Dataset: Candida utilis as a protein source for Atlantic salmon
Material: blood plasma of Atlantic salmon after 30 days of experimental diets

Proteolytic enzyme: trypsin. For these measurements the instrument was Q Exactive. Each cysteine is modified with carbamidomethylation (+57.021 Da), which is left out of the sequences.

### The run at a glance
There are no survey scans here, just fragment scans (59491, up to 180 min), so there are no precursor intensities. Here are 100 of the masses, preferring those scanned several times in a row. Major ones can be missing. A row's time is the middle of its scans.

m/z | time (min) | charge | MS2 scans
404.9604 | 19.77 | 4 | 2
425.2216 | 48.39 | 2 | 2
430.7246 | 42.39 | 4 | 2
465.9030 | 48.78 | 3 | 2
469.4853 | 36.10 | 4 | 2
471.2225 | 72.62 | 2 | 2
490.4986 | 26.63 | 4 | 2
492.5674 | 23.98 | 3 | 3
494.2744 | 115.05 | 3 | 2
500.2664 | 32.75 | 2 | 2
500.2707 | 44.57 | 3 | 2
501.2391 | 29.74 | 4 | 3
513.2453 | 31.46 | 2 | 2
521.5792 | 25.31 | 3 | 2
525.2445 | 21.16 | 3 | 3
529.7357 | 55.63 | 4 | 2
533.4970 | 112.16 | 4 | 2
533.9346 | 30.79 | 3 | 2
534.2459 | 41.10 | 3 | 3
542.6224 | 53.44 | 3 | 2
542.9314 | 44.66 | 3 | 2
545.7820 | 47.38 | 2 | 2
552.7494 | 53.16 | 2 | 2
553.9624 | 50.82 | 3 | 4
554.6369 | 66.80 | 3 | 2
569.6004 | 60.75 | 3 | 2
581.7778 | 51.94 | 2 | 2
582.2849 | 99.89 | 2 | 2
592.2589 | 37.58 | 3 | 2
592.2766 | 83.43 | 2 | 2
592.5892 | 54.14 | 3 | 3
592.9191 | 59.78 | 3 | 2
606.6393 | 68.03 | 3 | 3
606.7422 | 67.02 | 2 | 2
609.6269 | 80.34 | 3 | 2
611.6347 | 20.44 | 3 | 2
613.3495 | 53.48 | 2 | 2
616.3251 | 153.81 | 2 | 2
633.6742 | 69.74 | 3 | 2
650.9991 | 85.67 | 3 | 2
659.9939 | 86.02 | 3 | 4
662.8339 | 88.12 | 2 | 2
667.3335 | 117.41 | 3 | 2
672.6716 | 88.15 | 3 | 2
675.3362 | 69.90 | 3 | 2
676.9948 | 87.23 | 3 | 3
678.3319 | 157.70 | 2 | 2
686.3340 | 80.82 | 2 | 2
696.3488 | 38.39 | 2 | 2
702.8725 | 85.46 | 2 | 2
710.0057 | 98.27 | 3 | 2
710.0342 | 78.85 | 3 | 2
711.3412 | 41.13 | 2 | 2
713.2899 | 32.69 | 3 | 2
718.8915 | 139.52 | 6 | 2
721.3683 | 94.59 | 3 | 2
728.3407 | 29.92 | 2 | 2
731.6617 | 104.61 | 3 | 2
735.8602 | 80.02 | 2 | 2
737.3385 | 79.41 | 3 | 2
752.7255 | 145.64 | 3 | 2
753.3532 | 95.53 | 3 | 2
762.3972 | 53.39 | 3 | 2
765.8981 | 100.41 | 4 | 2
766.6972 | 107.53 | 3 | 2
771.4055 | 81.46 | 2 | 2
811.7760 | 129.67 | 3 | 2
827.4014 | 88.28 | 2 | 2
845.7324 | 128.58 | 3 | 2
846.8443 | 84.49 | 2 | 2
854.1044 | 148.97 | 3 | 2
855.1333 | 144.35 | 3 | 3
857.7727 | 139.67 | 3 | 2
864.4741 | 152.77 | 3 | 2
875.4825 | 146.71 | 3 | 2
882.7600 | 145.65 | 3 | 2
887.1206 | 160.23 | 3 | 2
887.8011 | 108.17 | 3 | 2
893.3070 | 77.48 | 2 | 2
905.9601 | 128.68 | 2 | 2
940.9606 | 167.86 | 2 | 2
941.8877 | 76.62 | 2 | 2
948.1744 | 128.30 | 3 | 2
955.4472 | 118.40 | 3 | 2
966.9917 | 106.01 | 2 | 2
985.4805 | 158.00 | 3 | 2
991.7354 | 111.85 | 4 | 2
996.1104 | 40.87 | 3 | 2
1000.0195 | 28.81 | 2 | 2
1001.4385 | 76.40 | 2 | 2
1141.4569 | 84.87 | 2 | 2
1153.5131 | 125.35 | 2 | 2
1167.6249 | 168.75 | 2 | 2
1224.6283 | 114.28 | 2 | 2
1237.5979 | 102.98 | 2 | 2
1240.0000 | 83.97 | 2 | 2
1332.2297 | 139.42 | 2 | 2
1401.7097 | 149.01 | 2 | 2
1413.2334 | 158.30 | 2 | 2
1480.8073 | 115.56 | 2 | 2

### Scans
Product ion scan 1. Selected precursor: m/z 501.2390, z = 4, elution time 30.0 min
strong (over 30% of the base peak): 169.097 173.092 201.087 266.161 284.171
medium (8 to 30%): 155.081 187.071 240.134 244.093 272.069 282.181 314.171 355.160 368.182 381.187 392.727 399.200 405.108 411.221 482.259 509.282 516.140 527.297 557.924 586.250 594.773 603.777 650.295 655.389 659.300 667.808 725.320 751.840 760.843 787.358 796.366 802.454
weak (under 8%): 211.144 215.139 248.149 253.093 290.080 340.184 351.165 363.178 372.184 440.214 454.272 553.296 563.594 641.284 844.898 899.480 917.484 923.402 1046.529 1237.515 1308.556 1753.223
Putative peptide: AELPAADQCEDFKKDHK [very strong]
From: Albumin 1 (alb1, P21848) (or a close relative)
Marked peaks: 169.097 is internal PA, 173.092 is a2, 187.071 is internal AD, 201.087 is b2, 211.144 is internal LP, 240.134 is internal PAA, 244.093 is internal DQ, 253.093 is internal DH, 266.161 is y2-H2O, 272.069 is internal CE-H2O, 282.181 is internal LPA, 284.171 is y2, 290.080 is internal CE, 314.171 is b3, 340.184 is internal ELP, 355.160 is internal PAAD, 381.187 is y3-H2O, 392.727 is y6-H2O++, 399.200 is y3, 405.108 is internal CED, 411.221 is b4, 482.259 is b5, 509.282 is y4-H2O, 527.297 is y4, 553.296 is b6, 563.594 is y14+++, 594.773 is y9-H2O++, 603.777 is y9++, 655.389 is y5, 659.300 is y10-NH3++, 667.808 is y10++, 725.320 is y11++, 751.840 is y12-H2O++, 760.843 is y12++, 787.358 is y13-H2O++, 796.366 is y13++, 802.454 is y6, 844.898 is y14++, 899.480 is y7-H2O, 917.484 is y7, 1046.529 is y8

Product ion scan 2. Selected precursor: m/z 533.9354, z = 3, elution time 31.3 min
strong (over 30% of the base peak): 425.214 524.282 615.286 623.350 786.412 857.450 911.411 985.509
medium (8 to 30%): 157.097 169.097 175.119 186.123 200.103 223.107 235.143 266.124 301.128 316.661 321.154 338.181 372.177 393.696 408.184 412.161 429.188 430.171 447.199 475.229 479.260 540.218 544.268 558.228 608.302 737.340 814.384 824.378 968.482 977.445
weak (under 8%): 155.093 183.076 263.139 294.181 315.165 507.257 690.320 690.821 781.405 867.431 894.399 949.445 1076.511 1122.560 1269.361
Putative peptide: GKEYHQAYVVSYR [very strong]
From: a variant or close relative of Alpha-2-macroglobulin isoform X2 (LOC106612536, A0ABM3FAW6)
Marked peaks: 169.097 is b2-NH3, 175.119 is y1, 186.123 is b2, 200.103 is internal QA, 235.143 is internal YV-CO, 263.139 is internal YV, 266.124 is internal HQ, 301.128 is internal YH, 315.165 is b3, 321.154 is y2-NH3, 338.181 is y2, 372.177 is b6++, 408.184 is y3-NH3, 412.161 is internal EYH-H2O, 425.214 is y3, 429.188 is internal YHQ, 430.171 is internal EYH, 507.257 is y4-NH3, 524.282 is y4, 558.228 is internal EYHQ, 615.286 is b5, 623.350 is y5, 786.412 is y6, 814.384 is b7, 857.450 is y7, 949.445 is a8, 968.482 is y8-NH3, 977.445 is b8, 985.509 is y8, 1076.511 is b9, 1122.560 is y9
Probably mixed in: GVSSEEANFK, charge 2, m/z 534.26; its peaks: 157.097 is b2, 294.181 is y2, 479.260 is y4, 608.302 is y5, 737.340 is y6, 824.378 is y7, 911.411 is y8

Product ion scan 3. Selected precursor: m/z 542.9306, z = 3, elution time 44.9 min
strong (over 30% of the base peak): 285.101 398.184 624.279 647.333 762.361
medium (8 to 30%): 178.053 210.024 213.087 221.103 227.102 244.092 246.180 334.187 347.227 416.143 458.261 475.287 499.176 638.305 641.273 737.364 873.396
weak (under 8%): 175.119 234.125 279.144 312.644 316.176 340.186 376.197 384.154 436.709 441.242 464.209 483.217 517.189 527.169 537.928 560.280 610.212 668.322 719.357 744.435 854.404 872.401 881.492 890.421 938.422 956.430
Putative peptide: M[Oxidation]HLPELQDGDQTVK [very strong]
From: Complement C4 (LOC106573398, A0ABM3EVL7)
Marked peaks: 221.103 is b2-CH4SO, 227.102 is internal PE, 244.092 is internal QD, 246.180 is y2, 285.101 is b2, 312.644 is b5++, 334.187 is b3-CH4SO, 340.186 is internal LPE, 347.227 is y3, 398.184 is b3, 416.143 is internal QDGD, 436.709 is y8-H2O++, 458.261 is y4-NH3, 475.287 is y4, 560.280 is b5-CH4SO, 624.279 is b5, 647.333 is y6, 719.357 is b6-H2O, 737.364 is b6, 762.361 is y7, 872.401 is y8-H2O, 873.396 is y8-NH3, 890.421 is y8

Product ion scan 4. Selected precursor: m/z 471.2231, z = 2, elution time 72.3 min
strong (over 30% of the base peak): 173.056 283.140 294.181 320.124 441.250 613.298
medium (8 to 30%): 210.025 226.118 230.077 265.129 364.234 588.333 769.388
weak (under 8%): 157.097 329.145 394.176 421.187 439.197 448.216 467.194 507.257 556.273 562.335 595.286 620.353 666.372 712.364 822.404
Putative peptide: GDGVGDFFK [very strong]
From: Fibrinogen alpha chain isoform X1 (fga, A0A1S3SBW9)
Marked peaks: 157.097 is internal GV, 173.056 is b2, 230.077 is b3, 294.181 is y2, 320.124 is internal GDF, 329.145 is b4, 441.250 is y3, 467.194 is internal GDFF, 556.273 is y4, 595.286 is y5-H2O, 613.298 is y5, 712.364 is y6, 769.388 is y7

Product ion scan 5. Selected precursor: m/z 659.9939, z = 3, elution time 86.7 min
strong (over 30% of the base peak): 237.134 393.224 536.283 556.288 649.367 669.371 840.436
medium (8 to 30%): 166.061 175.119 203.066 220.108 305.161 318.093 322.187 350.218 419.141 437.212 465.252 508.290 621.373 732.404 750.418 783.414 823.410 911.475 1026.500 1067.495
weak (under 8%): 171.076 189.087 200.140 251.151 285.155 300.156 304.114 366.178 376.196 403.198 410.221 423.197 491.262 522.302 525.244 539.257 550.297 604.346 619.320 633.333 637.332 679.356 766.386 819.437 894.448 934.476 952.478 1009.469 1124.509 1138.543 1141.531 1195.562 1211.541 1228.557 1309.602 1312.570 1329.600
Putative peptide: VHLDAITSDDAGNIYAFR [very strong]
From: Hemopexin (hpxa, A0A1S3PQV6)
Marked peaks: 171.076 is internal TS-H2O, 175.119 is y1, 189.087 is internal TS, 203.066 is internal SD, 237.134 is b2, 251.151 is internal HL, 285.155 is internal GNI, 300.156 is internal LDA, 304.114 is internal TSD, 305.161 is y2-NH3, 318.093 is internal SDD, 322.187 is y2, 350.218 is b3, 366.178 is internal HLD, 376.196 is y3-NH3, 393.224 is y3, 410.221 is b8-H2O++, 419.141 is internal TSDD, 437.212 is internal HLDA, 508.290 is a5, 525.244 is b10-H2O++, 536.283 is b5, 539.257 is y4-NH3, 556.288 is y4, 621.373 is a6, 649.367 is b6, 669.371 is y5, 732.404 is b7-H2O, 750.418 is b7, 766.386 is y6-NH3, 783.414 is y6, 819.437 is b8-H2O, 823.410 is y7-NH3, 840.436 is y7, 894.448 is y8-NH3, 911.475 is y8, 952.478 is b9, 1009.469 is y9-NH3, 1026.500 is y9, 1067.495 is b10, 1124.509 is y10-NH3, 1138.543 is b11, 1141.531 is y10, 1195.562 is b12, 1211.541 is y11-NH3, 1228.557 is y11, 1309.602 is b13, 1312.570 is y12-NH3, 1329.600 is y12

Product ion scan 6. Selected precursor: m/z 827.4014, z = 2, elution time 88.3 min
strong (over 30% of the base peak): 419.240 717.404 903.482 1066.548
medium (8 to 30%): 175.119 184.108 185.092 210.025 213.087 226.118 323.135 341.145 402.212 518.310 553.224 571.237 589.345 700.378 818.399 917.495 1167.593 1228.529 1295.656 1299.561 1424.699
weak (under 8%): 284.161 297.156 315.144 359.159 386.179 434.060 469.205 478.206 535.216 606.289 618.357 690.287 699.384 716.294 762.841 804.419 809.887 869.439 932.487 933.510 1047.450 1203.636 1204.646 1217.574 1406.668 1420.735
Putative peptide: QTEQTYWQAVPFR [very strong]
From: Thrombospondin-4a (thbs4a, A0A1S3PF42)
Marked peaks: 175.119 is y1, 213.087 is b2-NH3, 315.144 is internal WQ, 341.145 is b3-H2O, 359.159 is b3, 402.212 is y3-NH3, 419.240 is y3, 469.205 is b4-H2O, 478.206 is internal YWQ, 518.310 is y4, 571.237 is b5-NH3, 589.345 is y5, 700.378 is y6-NH3, 717.404 is y6, 818.399 is precursor-H2O++, 903.482 is y7, 1047.450 is b8-H2O, 1066.548 is y8, 1167.593 is y9, 1295.656 is y10, 1424.699 is y11

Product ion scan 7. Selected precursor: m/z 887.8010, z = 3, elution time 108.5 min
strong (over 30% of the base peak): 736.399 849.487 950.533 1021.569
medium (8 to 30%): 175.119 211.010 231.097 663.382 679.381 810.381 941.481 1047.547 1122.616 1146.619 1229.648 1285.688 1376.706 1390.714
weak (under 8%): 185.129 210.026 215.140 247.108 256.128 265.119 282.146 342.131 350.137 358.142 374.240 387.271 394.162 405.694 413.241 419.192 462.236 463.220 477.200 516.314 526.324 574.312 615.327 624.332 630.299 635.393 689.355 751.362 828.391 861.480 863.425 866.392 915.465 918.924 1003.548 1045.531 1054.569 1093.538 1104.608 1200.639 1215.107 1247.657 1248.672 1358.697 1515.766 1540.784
Putative peptide: LAVELHPTGEVTEYTATIGYEIVR [very strong]
From: Apolipoprotein B-100 isoform X1 (apobb.1, A0A1S3M8X5)
Marked peaks: 175.119 is y1, 185.129 is b2, 215.140 is internal TI, 231.097 is internal TE, 247.108 is internal YT-H2O, 256.128 is internal PTG, 265.119 is internal YT, 350.137 is internal GYE, 387.271 is y3, 394.162 is internal TEY, 413.241 is b4, 463.220 is internal IGYE, 516.314 is y4, 526.324 is b5, 615.327 is b12-H2O++, 624.332 is b12++, 663.382 is b6, 679.381 is y5, 736.399 is y6, 849.487 is y7, 861.480 is b8, 950.533 is y8, 1003.548 is y9-H2O, 1021.569 is y9, 1047.547 is b10, 1104.608 is y10-H2O, 1122.616 is y10, 1146.619 is b11, 1229.648 is b12-H2O, 1247.657 is b12, 1285.688 is y11, 1358.697 is b13-H2O, 1376.706 is b13, 1515.766 is y13

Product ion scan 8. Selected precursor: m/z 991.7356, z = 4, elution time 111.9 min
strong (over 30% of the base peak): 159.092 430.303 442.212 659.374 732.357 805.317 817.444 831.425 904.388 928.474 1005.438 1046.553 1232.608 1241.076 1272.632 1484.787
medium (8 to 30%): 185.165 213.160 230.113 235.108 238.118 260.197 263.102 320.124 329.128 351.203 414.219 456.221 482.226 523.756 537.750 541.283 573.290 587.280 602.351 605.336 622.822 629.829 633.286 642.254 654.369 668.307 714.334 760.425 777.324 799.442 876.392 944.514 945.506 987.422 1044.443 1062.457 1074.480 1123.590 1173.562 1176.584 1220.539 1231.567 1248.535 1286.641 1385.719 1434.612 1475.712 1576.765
Putative peptide: VLPACLPEKDYVVPPGTECYVTGWGETQGTGGDGLLK [very strong]
From: Plasminogen (plg, A0A1S3S8H0)
Marked peaks: 159.092 is imm. W, 185.165 is a2, 213.160 is b2, 230.113 is internal TQ, 260.197 is y2, 329.128 is internal PAC, 351.203 is internal VPPG, 430.303 is y4, 442.212 is internal LPAC, 482.226 is internal PPGTE, 541.283 is b5, 602.351 is y6, 633.286 is internal PEKDY, 642.254 is internal PPGTEC, 654.369 is b6, 659.374 is y7, 668.307 is internal PACLPE, 732.357 is internal PEKDYV, 760.425 is y8, 799.442 is y9-H2O, 817.444 is y9, 831.425 is b15-NH3++, 928.474 is y10-NH3, 945.506 is y10, 1046.553 is y11, 1123.590 is b10, 1231.567 is y24-H2O++, 1232.608 is y13, 1286.641 is b11, 1385.719 is b12, 1475.712 is y15, 1484.787 is b13, 1576.765 is y16

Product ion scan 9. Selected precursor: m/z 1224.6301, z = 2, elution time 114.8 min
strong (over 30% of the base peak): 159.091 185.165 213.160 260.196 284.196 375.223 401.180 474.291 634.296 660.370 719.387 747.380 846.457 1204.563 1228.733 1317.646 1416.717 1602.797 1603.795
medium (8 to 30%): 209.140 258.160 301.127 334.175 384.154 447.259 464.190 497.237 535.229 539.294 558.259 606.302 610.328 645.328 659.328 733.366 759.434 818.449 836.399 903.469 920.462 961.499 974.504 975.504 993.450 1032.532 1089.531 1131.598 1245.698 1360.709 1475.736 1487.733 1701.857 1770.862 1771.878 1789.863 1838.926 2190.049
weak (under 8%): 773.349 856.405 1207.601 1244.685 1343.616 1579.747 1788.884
Putative peptide: IVAYYHVGADDLVADSVWVDIK [very strong]
From: Complement C3 (LOC106595495, A0A1S3QRL5)
Marked peaks: 159.091 is imm. W, 185.165 is a2, 213.160 is b2, 260.196 is y2, 284.196 is b3, 301.127 is internal YH, 334.175 is internal VAY, 375.223 is y3, 401.180 is internal WVD, 447.259 is b4, 464.190 is internal YYH, 474.291 is y4, 497.237 is internal VAYY, 535.229 is internal AYYH, 610.328 is b5, 659.328 is b12++, 660.370 is y5, 719.387 is a6, 747.380 is b6, 759.434 is y6, 818.449 is a7, 836.399 is b16-H2O++, 846.457 is b7, 903.469 is b8, 961.499 is y8, 974.504 is b9, 975.504 is b9 isotope, 1032.532 is y9, 1089.531 is b10, 1131.598 is y10, 1204.563 is b11, 1244.685 is y11, 1317.646 is b12, 1416.717 is b13, 1487.733 is b14, 1602.797 is b15, 1603.795 is b15 isotope, 1701.857 is y16, 1770.862 is b17-H2O, 1771.878 is b17-H2O isotope, 1788.884 is b17, 1838.926 is y17

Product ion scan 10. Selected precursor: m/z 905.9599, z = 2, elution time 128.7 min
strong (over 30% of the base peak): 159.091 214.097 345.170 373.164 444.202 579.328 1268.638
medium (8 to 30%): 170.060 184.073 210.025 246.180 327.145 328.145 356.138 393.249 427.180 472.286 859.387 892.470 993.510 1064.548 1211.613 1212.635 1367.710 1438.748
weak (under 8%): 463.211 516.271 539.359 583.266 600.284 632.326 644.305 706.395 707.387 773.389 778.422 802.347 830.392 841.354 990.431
Putative peptide: WWAVGFATNAQWFVK [very strong]
From: Lipocalin (LIPO, B5XGC5)
Marked peaks: 159.091 is imm. W, 246.180 is y2, 345.170 is a2, 373.164 is b2, 393.249 is y3, 444.202 is b3, 579.328 is y4, 600.284 is b5, 707.387 is y5, 778.422 is y6, 892.470 is y7, 993.510 is y8, 1064.548 is y9, 1211.613 is y10, 1268.638 is y11, 1367.710 is y12, 1438.748 is y13

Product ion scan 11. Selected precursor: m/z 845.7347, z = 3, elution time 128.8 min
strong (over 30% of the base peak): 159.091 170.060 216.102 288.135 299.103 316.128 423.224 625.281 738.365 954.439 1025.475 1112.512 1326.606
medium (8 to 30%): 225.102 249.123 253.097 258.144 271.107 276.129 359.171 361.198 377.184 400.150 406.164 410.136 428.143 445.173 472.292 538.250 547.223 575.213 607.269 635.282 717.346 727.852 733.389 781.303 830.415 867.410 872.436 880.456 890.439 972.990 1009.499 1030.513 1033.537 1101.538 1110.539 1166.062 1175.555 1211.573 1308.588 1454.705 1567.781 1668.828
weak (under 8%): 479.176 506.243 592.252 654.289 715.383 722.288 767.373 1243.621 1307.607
Putative peptide: WEEFFQTLKDVSASEISDFEK [very strong]
From: Protein LEG1 homolog (LOC106607754, A0A1S3S853)
Marked peaks: 159.091 is imm. W, 258.144 is y2-H2O, 288.135 is a2, 316.128 is b2, 359.171 is internal FQT-H2O, 377.184 is internal FQT, 423.224 is y3, 445.173 is b3, 479.176 is internal SDFE, 538.250 is y4, 607.269 is y5-H2O, 625.281 is y5, 727.852 is y13++, 738.365 is y6, 867.410 is y7, 890.439 is y16-NH3++, 954.439 is y8, 1025.475 is y9, 1101.538 is y19-H2O++, 1110.539 is y19++, 1112.512 is y10, 1166.062 is y20-H2O++, 1211.573 is y11, 1307.607 is b10-NH3, 1308.588 is y12-H2O, 1326.606 is y12, 1454.705 is y13, 1567.781 is y14, 1668.828 is y15

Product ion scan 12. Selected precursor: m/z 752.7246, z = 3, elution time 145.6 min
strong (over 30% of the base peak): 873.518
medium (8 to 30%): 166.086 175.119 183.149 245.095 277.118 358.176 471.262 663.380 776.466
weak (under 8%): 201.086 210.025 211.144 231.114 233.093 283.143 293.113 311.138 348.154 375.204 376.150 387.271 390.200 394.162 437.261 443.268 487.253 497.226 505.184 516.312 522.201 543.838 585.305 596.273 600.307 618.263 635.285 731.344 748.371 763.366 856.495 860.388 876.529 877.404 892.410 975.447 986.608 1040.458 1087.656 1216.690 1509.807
Putative peptide: YNPM[Oxidation]LIEYETLPIFELVR [very strong]
From: Complement component C8 alpha chain (c8a, A0A1S3LZ65)
Marked peaks: 175.119 is y1, 183.149 is internal LP-CO, 211.144 is internal LP, 245.095 is internal PM[Oxidation], 277.118 is internal FE, 293.113 is internal EY, 358.176 is internal PM[Oxidation]L, 376.150 is internal YET-H2O, 387.271 is y3, 390.200 is internal IFE, 394.162 is internal YET, 437.261 is y7++, 471.262 is internal PM[Oxidation]LI, 487.253 is internal PIFE, 516.312 is y4, 522.201 is b4, 600.307 is internal PM[Oxidation]LIE, 618.263 is b5-NH3, 635.285 is b5, 663.380 is y5, 731.344 is b6-NH3, 748.371 is b6, 763.366 is internal PM[Oxidation]LIEY, 776.466 is y6, 856.495 is y7-NH3, 860.388 is b7-NH3, 873.518 is y7, 877.404 is b7, 986.608 is y8, 1087.656 is y9, 1216.690 is y10

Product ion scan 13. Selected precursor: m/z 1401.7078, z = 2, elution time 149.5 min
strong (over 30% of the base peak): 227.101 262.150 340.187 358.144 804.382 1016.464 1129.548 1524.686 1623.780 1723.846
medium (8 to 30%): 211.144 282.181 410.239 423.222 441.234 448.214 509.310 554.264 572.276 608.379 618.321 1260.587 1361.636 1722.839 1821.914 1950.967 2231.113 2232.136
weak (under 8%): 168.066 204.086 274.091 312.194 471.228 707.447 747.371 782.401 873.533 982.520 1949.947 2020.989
Putative peptide: MPELTPLAQVVVYTMLPDGEAVADSR [very strong]
From: Alpha-2-macroglobulin (LOC106580937, A0ABM3DLD8)
Marked peaks: 211.144 is internal PL, 227.101 is internal PE, 262.150 is y2, 282.181 is internal PLA, 312.194 is internal LTP, 340.187 is internal PEL, 358.144 is b3, 410.239 is internal PLAQ, 441.234 is internal PELT, 448.214 is y4, 471.228 is b4, 509.310 is internal PLAQV, 554.264 is b5-H2O, 572.276 is b5, 608.379 is internal PLAQVV, 618.321 is y6, 747.371 is y7, 782.401 is b7, 804.382 is y8, 1016.464 is y10, 1129.548 is y11, 1260.587 is y12, 1361.636 is y13, 1524.686 is y14, 1623.780 is y15, 1722.839 is y16, 1723.846 is y16 isotope, 1821.914 is y17, 1949.947 is y18, 2020.989 is y19, 2231.113 is y21

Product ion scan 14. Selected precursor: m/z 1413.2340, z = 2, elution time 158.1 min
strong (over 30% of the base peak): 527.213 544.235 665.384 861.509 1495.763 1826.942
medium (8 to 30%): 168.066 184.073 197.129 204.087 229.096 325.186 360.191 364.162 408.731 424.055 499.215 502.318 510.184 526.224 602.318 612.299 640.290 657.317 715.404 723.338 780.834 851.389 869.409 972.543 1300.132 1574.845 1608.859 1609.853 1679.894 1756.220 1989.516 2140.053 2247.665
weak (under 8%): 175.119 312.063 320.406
Putative peptide: LSDNNIQTIFAITEEFQPVYLELK [strong]
From: Integrin beta (ITB1, C0HBK5)
Marked peaks: 197.129 is internal PV, 325.186 is internal QPV, 360.191 is internal PVY, 502.318 is y4, 526.224 is b5-H2O, 527.213 is b5-NH3, 544.235 is b5, 602.318 is internal PVYLE, 640.290 is b6-NH3, 657.317 is b6, 665.384 is y5, 715.404 is internal PVYLEL, 861.509 is y7, 869.409 is b8-NH3, 972.543 is y8-NH3, 1495.763 is y12, 1608.859 is y13, 1609.853 is y13 isotope, 1679.894 is y14, 1826.942 is y15

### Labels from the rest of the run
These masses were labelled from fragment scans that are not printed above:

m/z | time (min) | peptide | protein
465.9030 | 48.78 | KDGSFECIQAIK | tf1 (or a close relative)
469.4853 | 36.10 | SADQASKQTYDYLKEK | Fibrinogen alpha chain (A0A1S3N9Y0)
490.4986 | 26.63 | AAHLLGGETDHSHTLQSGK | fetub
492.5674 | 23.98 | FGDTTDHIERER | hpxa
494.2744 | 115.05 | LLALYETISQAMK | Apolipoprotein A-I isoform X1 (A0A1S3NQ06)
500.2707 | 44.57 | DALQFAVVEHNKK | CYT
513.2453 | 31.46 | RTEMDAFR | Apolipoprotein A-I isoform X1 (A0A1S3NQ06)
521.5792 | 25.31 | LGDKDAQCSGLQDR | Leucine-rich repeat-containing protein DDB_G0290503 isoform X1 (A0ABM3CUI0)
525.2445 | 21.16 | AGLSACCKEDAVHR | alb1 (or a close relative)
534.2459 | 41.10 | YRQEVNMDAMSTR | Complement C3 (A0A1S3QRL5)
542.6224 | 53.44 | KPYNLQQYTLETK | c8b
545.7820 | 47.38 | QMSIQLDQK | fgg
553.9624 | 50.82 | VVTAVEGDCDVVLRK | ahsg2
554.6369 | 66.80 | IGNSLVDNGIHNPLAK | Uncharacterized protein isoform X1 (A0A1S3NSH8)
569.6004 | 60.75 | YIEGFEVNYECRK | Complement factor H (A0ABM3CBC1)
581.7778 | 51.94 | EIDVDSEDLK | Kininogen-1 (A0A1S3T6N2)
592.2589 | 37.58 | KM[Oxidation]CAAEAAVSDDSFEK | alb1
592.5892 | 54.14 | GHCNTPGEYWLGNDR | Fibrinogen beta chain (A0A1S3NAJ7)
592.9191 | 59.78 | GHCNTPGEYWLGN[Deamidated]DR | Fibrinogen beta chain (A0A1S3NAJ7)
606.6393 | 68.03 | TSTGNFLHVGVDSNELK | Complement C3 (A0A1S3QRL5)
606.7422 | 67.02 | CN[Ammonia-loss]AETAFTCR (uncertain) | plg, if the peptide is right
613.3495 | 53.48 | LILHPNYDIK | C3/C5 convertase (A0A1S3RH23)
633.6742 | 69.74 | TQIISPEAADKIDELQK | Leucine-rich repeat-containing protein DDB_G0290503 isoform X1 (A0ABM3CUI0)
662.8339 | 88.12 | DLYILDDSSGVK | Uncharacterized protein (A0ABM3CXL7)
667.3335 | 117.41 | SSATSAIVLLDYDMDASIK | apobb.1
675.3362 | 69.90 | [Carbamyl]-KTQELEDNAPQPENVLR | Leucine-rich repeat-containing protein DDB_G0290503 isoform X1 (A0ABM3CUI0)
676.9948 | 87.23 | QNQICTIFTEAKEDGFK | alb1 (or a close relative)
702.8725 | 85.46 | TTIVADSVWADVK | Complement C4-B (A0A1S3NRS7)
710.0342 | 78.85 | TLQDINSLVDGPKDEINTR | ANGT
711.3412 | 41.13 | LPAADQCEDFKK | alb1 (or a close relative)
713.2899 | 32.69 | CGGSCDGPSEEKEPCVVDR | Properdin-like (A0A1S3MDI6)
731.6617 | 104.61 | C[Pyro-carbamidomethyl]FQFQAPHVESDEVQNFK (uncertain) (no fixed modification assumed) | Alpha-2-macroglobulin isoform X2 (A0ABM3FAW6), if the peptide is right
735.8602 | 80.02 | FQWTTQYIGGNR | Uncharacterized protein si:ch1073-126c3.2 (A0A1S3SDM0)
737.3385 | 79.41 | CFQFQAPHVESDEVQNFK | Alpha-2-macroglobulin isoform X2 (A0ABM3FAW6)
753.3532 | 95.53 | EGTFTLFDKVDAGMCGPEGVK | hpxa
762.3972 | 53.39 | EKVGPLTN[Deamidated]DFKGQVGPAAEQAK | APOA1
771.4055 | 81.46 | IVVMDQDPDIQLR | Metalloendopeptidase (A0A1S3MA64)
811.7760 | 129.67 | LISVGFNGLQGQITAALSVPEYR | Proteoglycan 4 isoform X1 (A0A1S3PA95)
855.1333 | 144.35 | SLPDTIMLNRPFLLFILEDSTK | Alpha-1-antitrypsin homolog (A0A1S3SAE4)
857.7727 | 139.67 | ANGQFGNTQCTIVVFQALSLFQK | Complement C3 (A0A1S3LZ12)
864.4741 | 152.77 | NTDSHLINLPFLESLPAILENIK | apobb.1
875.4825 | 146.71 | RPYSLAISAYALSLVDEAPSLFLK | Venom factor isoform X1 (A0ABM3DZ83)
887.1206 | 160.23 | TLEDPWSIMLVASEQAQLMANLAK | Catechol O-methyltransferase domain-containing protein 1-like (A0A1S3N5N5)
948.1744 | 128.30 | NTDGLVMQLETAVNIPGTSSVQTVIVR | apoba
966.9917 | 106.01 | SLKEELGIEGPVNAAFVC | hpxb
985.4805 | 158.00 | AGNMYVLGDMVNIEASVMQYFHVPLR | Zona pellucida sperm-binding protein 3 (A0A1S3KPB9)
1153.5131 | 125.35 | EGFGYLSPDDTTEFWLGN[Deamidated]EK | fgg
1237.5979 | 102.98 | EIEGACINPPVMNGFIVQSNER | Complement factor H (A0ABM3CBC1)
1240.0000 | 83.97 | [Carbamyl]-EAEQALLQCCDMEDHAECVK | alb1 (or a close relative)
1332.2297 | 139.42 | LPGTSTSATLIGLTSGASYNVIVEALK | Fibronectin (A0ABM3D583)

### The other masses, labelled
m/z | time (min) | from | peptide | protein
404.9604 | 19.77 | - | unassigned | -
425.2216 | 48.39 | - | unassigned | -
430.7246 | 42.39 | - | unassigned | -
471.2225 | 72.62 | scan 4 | GDGVGDFFK | fga
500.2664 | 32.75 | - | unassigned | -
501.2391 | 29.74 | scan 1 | AELPAADQCEDFKKDHK | alb1 (or a close relative)
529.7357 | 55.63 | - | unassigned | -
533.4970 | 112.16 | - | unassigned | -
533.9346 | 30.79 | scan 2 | GKEYHQAYVVSYR | a variant or close relative of Alpha-2-macroglobulin isoform X2 (A0ABM3FAW6)
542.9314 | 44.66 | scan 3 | M[Oxidation]HLPELQDGDQTVK | Complement C4 (A0ABM3EVL7)
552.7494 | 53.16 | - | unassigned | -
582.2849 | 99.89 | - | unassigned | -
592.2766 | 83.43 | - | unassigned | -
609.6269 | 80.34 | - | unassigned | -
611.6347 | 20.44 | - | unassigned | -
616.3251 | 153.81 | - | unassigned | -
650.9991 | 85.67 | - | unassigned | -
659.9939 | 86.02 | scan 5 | VHLDAITSDDAGNIYAFR | hpxa
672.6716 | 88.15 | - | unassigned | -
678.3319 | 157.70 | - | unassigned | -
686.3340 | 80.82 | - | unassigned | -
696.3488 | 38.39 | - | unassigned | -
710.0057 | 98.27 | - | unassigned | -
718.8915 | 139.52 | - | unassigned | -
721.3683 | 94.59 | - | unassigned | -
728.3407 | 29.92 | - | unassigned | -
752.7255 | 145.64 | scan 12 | YNPM[Oxidation]LIEYETLPIFELVR | c8a
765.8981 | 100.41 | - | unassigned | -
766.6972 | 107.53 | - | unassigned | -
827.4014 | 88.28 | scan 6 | QTEQTYWQAVPFR | thbs4a
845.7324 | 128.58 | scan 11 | WEEFFQTLKDVSASEISDFEK | Protein LEG1 homolog (A0A1S3S853)
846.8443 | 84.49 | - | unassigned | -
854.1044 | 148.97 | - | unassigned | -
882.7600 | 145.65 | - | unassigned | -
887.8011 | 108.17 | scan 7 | LAVELHPTGEVTEYTATIGYEIVR | apobb.1
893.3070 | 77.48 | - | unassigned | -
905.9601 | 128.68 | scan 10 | WWAVGFATNAQWFVK | LIPO
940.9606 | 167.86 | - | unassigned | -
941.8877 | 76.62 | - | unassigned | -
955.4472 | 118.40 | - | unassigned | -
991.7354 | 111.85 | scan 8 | VLPACLPEKDYVVPPGTECYVTGWGETQGTGGDGLLK | plg
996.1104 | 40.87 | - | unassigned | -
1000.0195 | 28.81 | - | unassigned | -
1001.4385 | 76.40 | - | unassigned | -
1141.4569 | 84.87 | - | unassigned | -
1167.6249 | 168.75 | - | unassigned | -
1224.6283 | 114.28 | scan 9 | IVAYYHVGADDLVADSVWVDIK | Complement C3 (A0A1S3QRL5)
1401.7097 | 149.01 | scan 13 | MPELTPLAQVVVYTMLPDGEAVADSR | Alpha-2-macroglobulin (A0ABM3DLD8)
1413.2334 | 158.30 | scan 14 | LSDNNIQTIFAITEEFQPVYLELK | ITB1
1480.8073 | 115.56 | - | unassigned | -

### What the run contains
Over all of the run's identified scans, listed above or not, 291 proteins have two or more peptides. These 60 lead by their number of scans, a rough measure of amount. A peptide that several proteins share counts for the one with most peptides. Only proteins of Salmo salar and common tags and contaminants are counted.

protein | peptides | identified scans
Complement C3 (LOC106595495, A0A1S3QRL5) | 251 | 695
Apolipoprotein A-I isoform X1 (LOC100136573, A0A1S3NQ06) | 89 | 569
Albumin 1 (alb1, P21848) | 117 | 452
Serotransferrin-1 (tf1, P80426) | 126 | 427
Apolipoprotein A-I (APOA1, B5XBH3) | 60 | 310
Apolipoprotein B-100 isoform X1 (apobb.1, A0A1S3M8X5) | 186 | 306
Leucine-rich repeat-containing protein DDB_G0290503 isoform X1 (LOC106569441, A0ABM3CUI0) | 123 | 283
Fibrinogen alpha chain (LOC106578169, A0A1S3N9Y0) | 54 | 229
Apolipoprotein A-II (apoa2, A0A1S3N7Q2) | 50 | 212
Apolipoprotein B-100 (LOC106571178, A0A1S3M854) | 140 | 191
Alpha-2-macroglobulin isoform X2 (LOC106612536, A0ABM3FAW6) | 98 | 173
Fibrinogen gamma chain (fgg, A0A1S3RF10) | 47 | 162
Alpha-1-antitrypsin homolog (LOC106608112, A0A1S3SAE4) | 62 | 155
Complement C5 isoform X1 (c5, A0A1S3PRG9) | 97 | 153
Complement C4 (LOC106573398, A0ABM3EVL7) | 95 | 145
Complement C3 isoform X1 (LOC106564830, A0A1S3L7F1) | 89 | 144
Fibrinogen beta chain (LOC106578170, A0A1S3NAJ7) | 55 | 143
Apolipoprotein B-100 (apoba, A0A1S3SQ44) | 115 | 139
Alpha-2-macroglobulin (LOC106580921, A0A1S3NRT6) | 70 | 129
Hemopexin (hpxa, A0A1S3PQV6) | 44 | 123
Fetuin B (fetub, A0A1S3KK24) | 48 | 112
Fibronectin (LOC106593628, A0ABM3D583) | 87 | 108
Hemopexin (hpxb, A0A1S3MVQ2) | 41 | 101
Venom factor isoform X1 (LOC106592053, A0ABM3DZ83) | 72 | 99
Alpha-2-macroglobulin isoform X1 (LOC106612540, A0ABM3FAX4) | 61 | 96
Complement C3 (LOC106569365, A0A1S3LZ12) | 62 | 80
Complement factor H (LOC106595673, A0ABM3CBC1) | 52 | 80
Prothrombin (LOC106561958, A0A1S3KUC3) | 46 | 80
Type-4 ice-structuring protein LS-12 (AFP4, B5XDA4) | 33 | 77
Complement component C9 (c9, A0A1S3LT49) | 37 | 71
Alpha-2-HS-glycoprotein 2 (ahsg2, A0A1S3R078) | 16 | 69
Inter-alpha-trypsin inhibitor heavy chain H2 (LOC106609267, A0A1S3SG78) | 37 | 64
Plasminogen (LOC106571394, A0A1S3MAB2) | 47 | 62
LOW QUALITY PROTEIN: complement C3 (LOC106586139, A0A1S3PMF1) | 44 | 60
Inter-alpha-trypsin inhibitor heavy chain H3 isoform X1 (LOC106583443, A0A1S3P657) | 43 | 60
LOW QUALITY PROTEIN: complement factor I (cfi, A0ABM3EF61) | 30 | 59
Cystein proteinase inhibitor protein salarin (salarin, Q70SU8) | 28 | 58
ferroxidase (cp, A0A1S3KL83) | 37 | 57
Apolipoprotein A-IV (APOA4, B5X8U6) | 34 | 57
C3/C5 convertase (LOC106563698, A0A1S3L2E5) | 43 | 56
EGF-like domain-containing protein (LOC106606371, A0A1S3S0Q1) | 36 | 54
Plasminogen (plg, A0A1S3S8H0) | 32 | 52
Uncharacterized protein isoform X1 (LOC106581121, A0A1S3NSH8) | 26 | 52
Plasma protease C1 inhibitor isoform X1 (LOC106609962, A0ABM3F5N5) | 35 | 50
C3/C5 convertase (si:ch1073-280e3.1, A0A1S3NRD5) | 29 | 50
Beta-2-glycoprotein 1 (LOC106585643, A0A1S3PIP9) | 31 | 49
Alpha-2-HS-glycoprotein 1 (ahsg1, A0A1S3KKE9) | 19 | 49
Angiotensinogen (ANGT, B5X4A7) | 26 | 47
Thyroxine-binding globulin (LOC106580072, A0A1S3NL72) | 25 | 46
Albumin 2 (alb2, Q03156) | 16 | 46
Beta-enolase (ENO3, B5DGQ7) | 22 | 43
Hemoglobin subunit beta (hbb, Q91473) | 19 | 43
Complement factor H (cfhl5, A0ABM3CBB4) | 21 | 42
Alpha-2-macroglobulin (LOC106580937, A0ABM3DLD8) | 31 | 41
Complement component C6 (CO6, C0H9G0) | 27 | 41
Inter-alpha-trypsin inhibitor heavy chain H3 (LOC106565822, A0A1S3LD30) | 26 | 41
Coagulation factor VIIi (f7i, A0ABM3D8P3) | 23 | 41
Sex hormone-binding globulin (shbg, A0A1S3N6W1) | 22 | 41
Complement C4-B (LOC106581002, A0A1S3NRS7) | 34 | 40
Complement component C8 beta chain (c8b, A0A1S3R506) | 27 | 37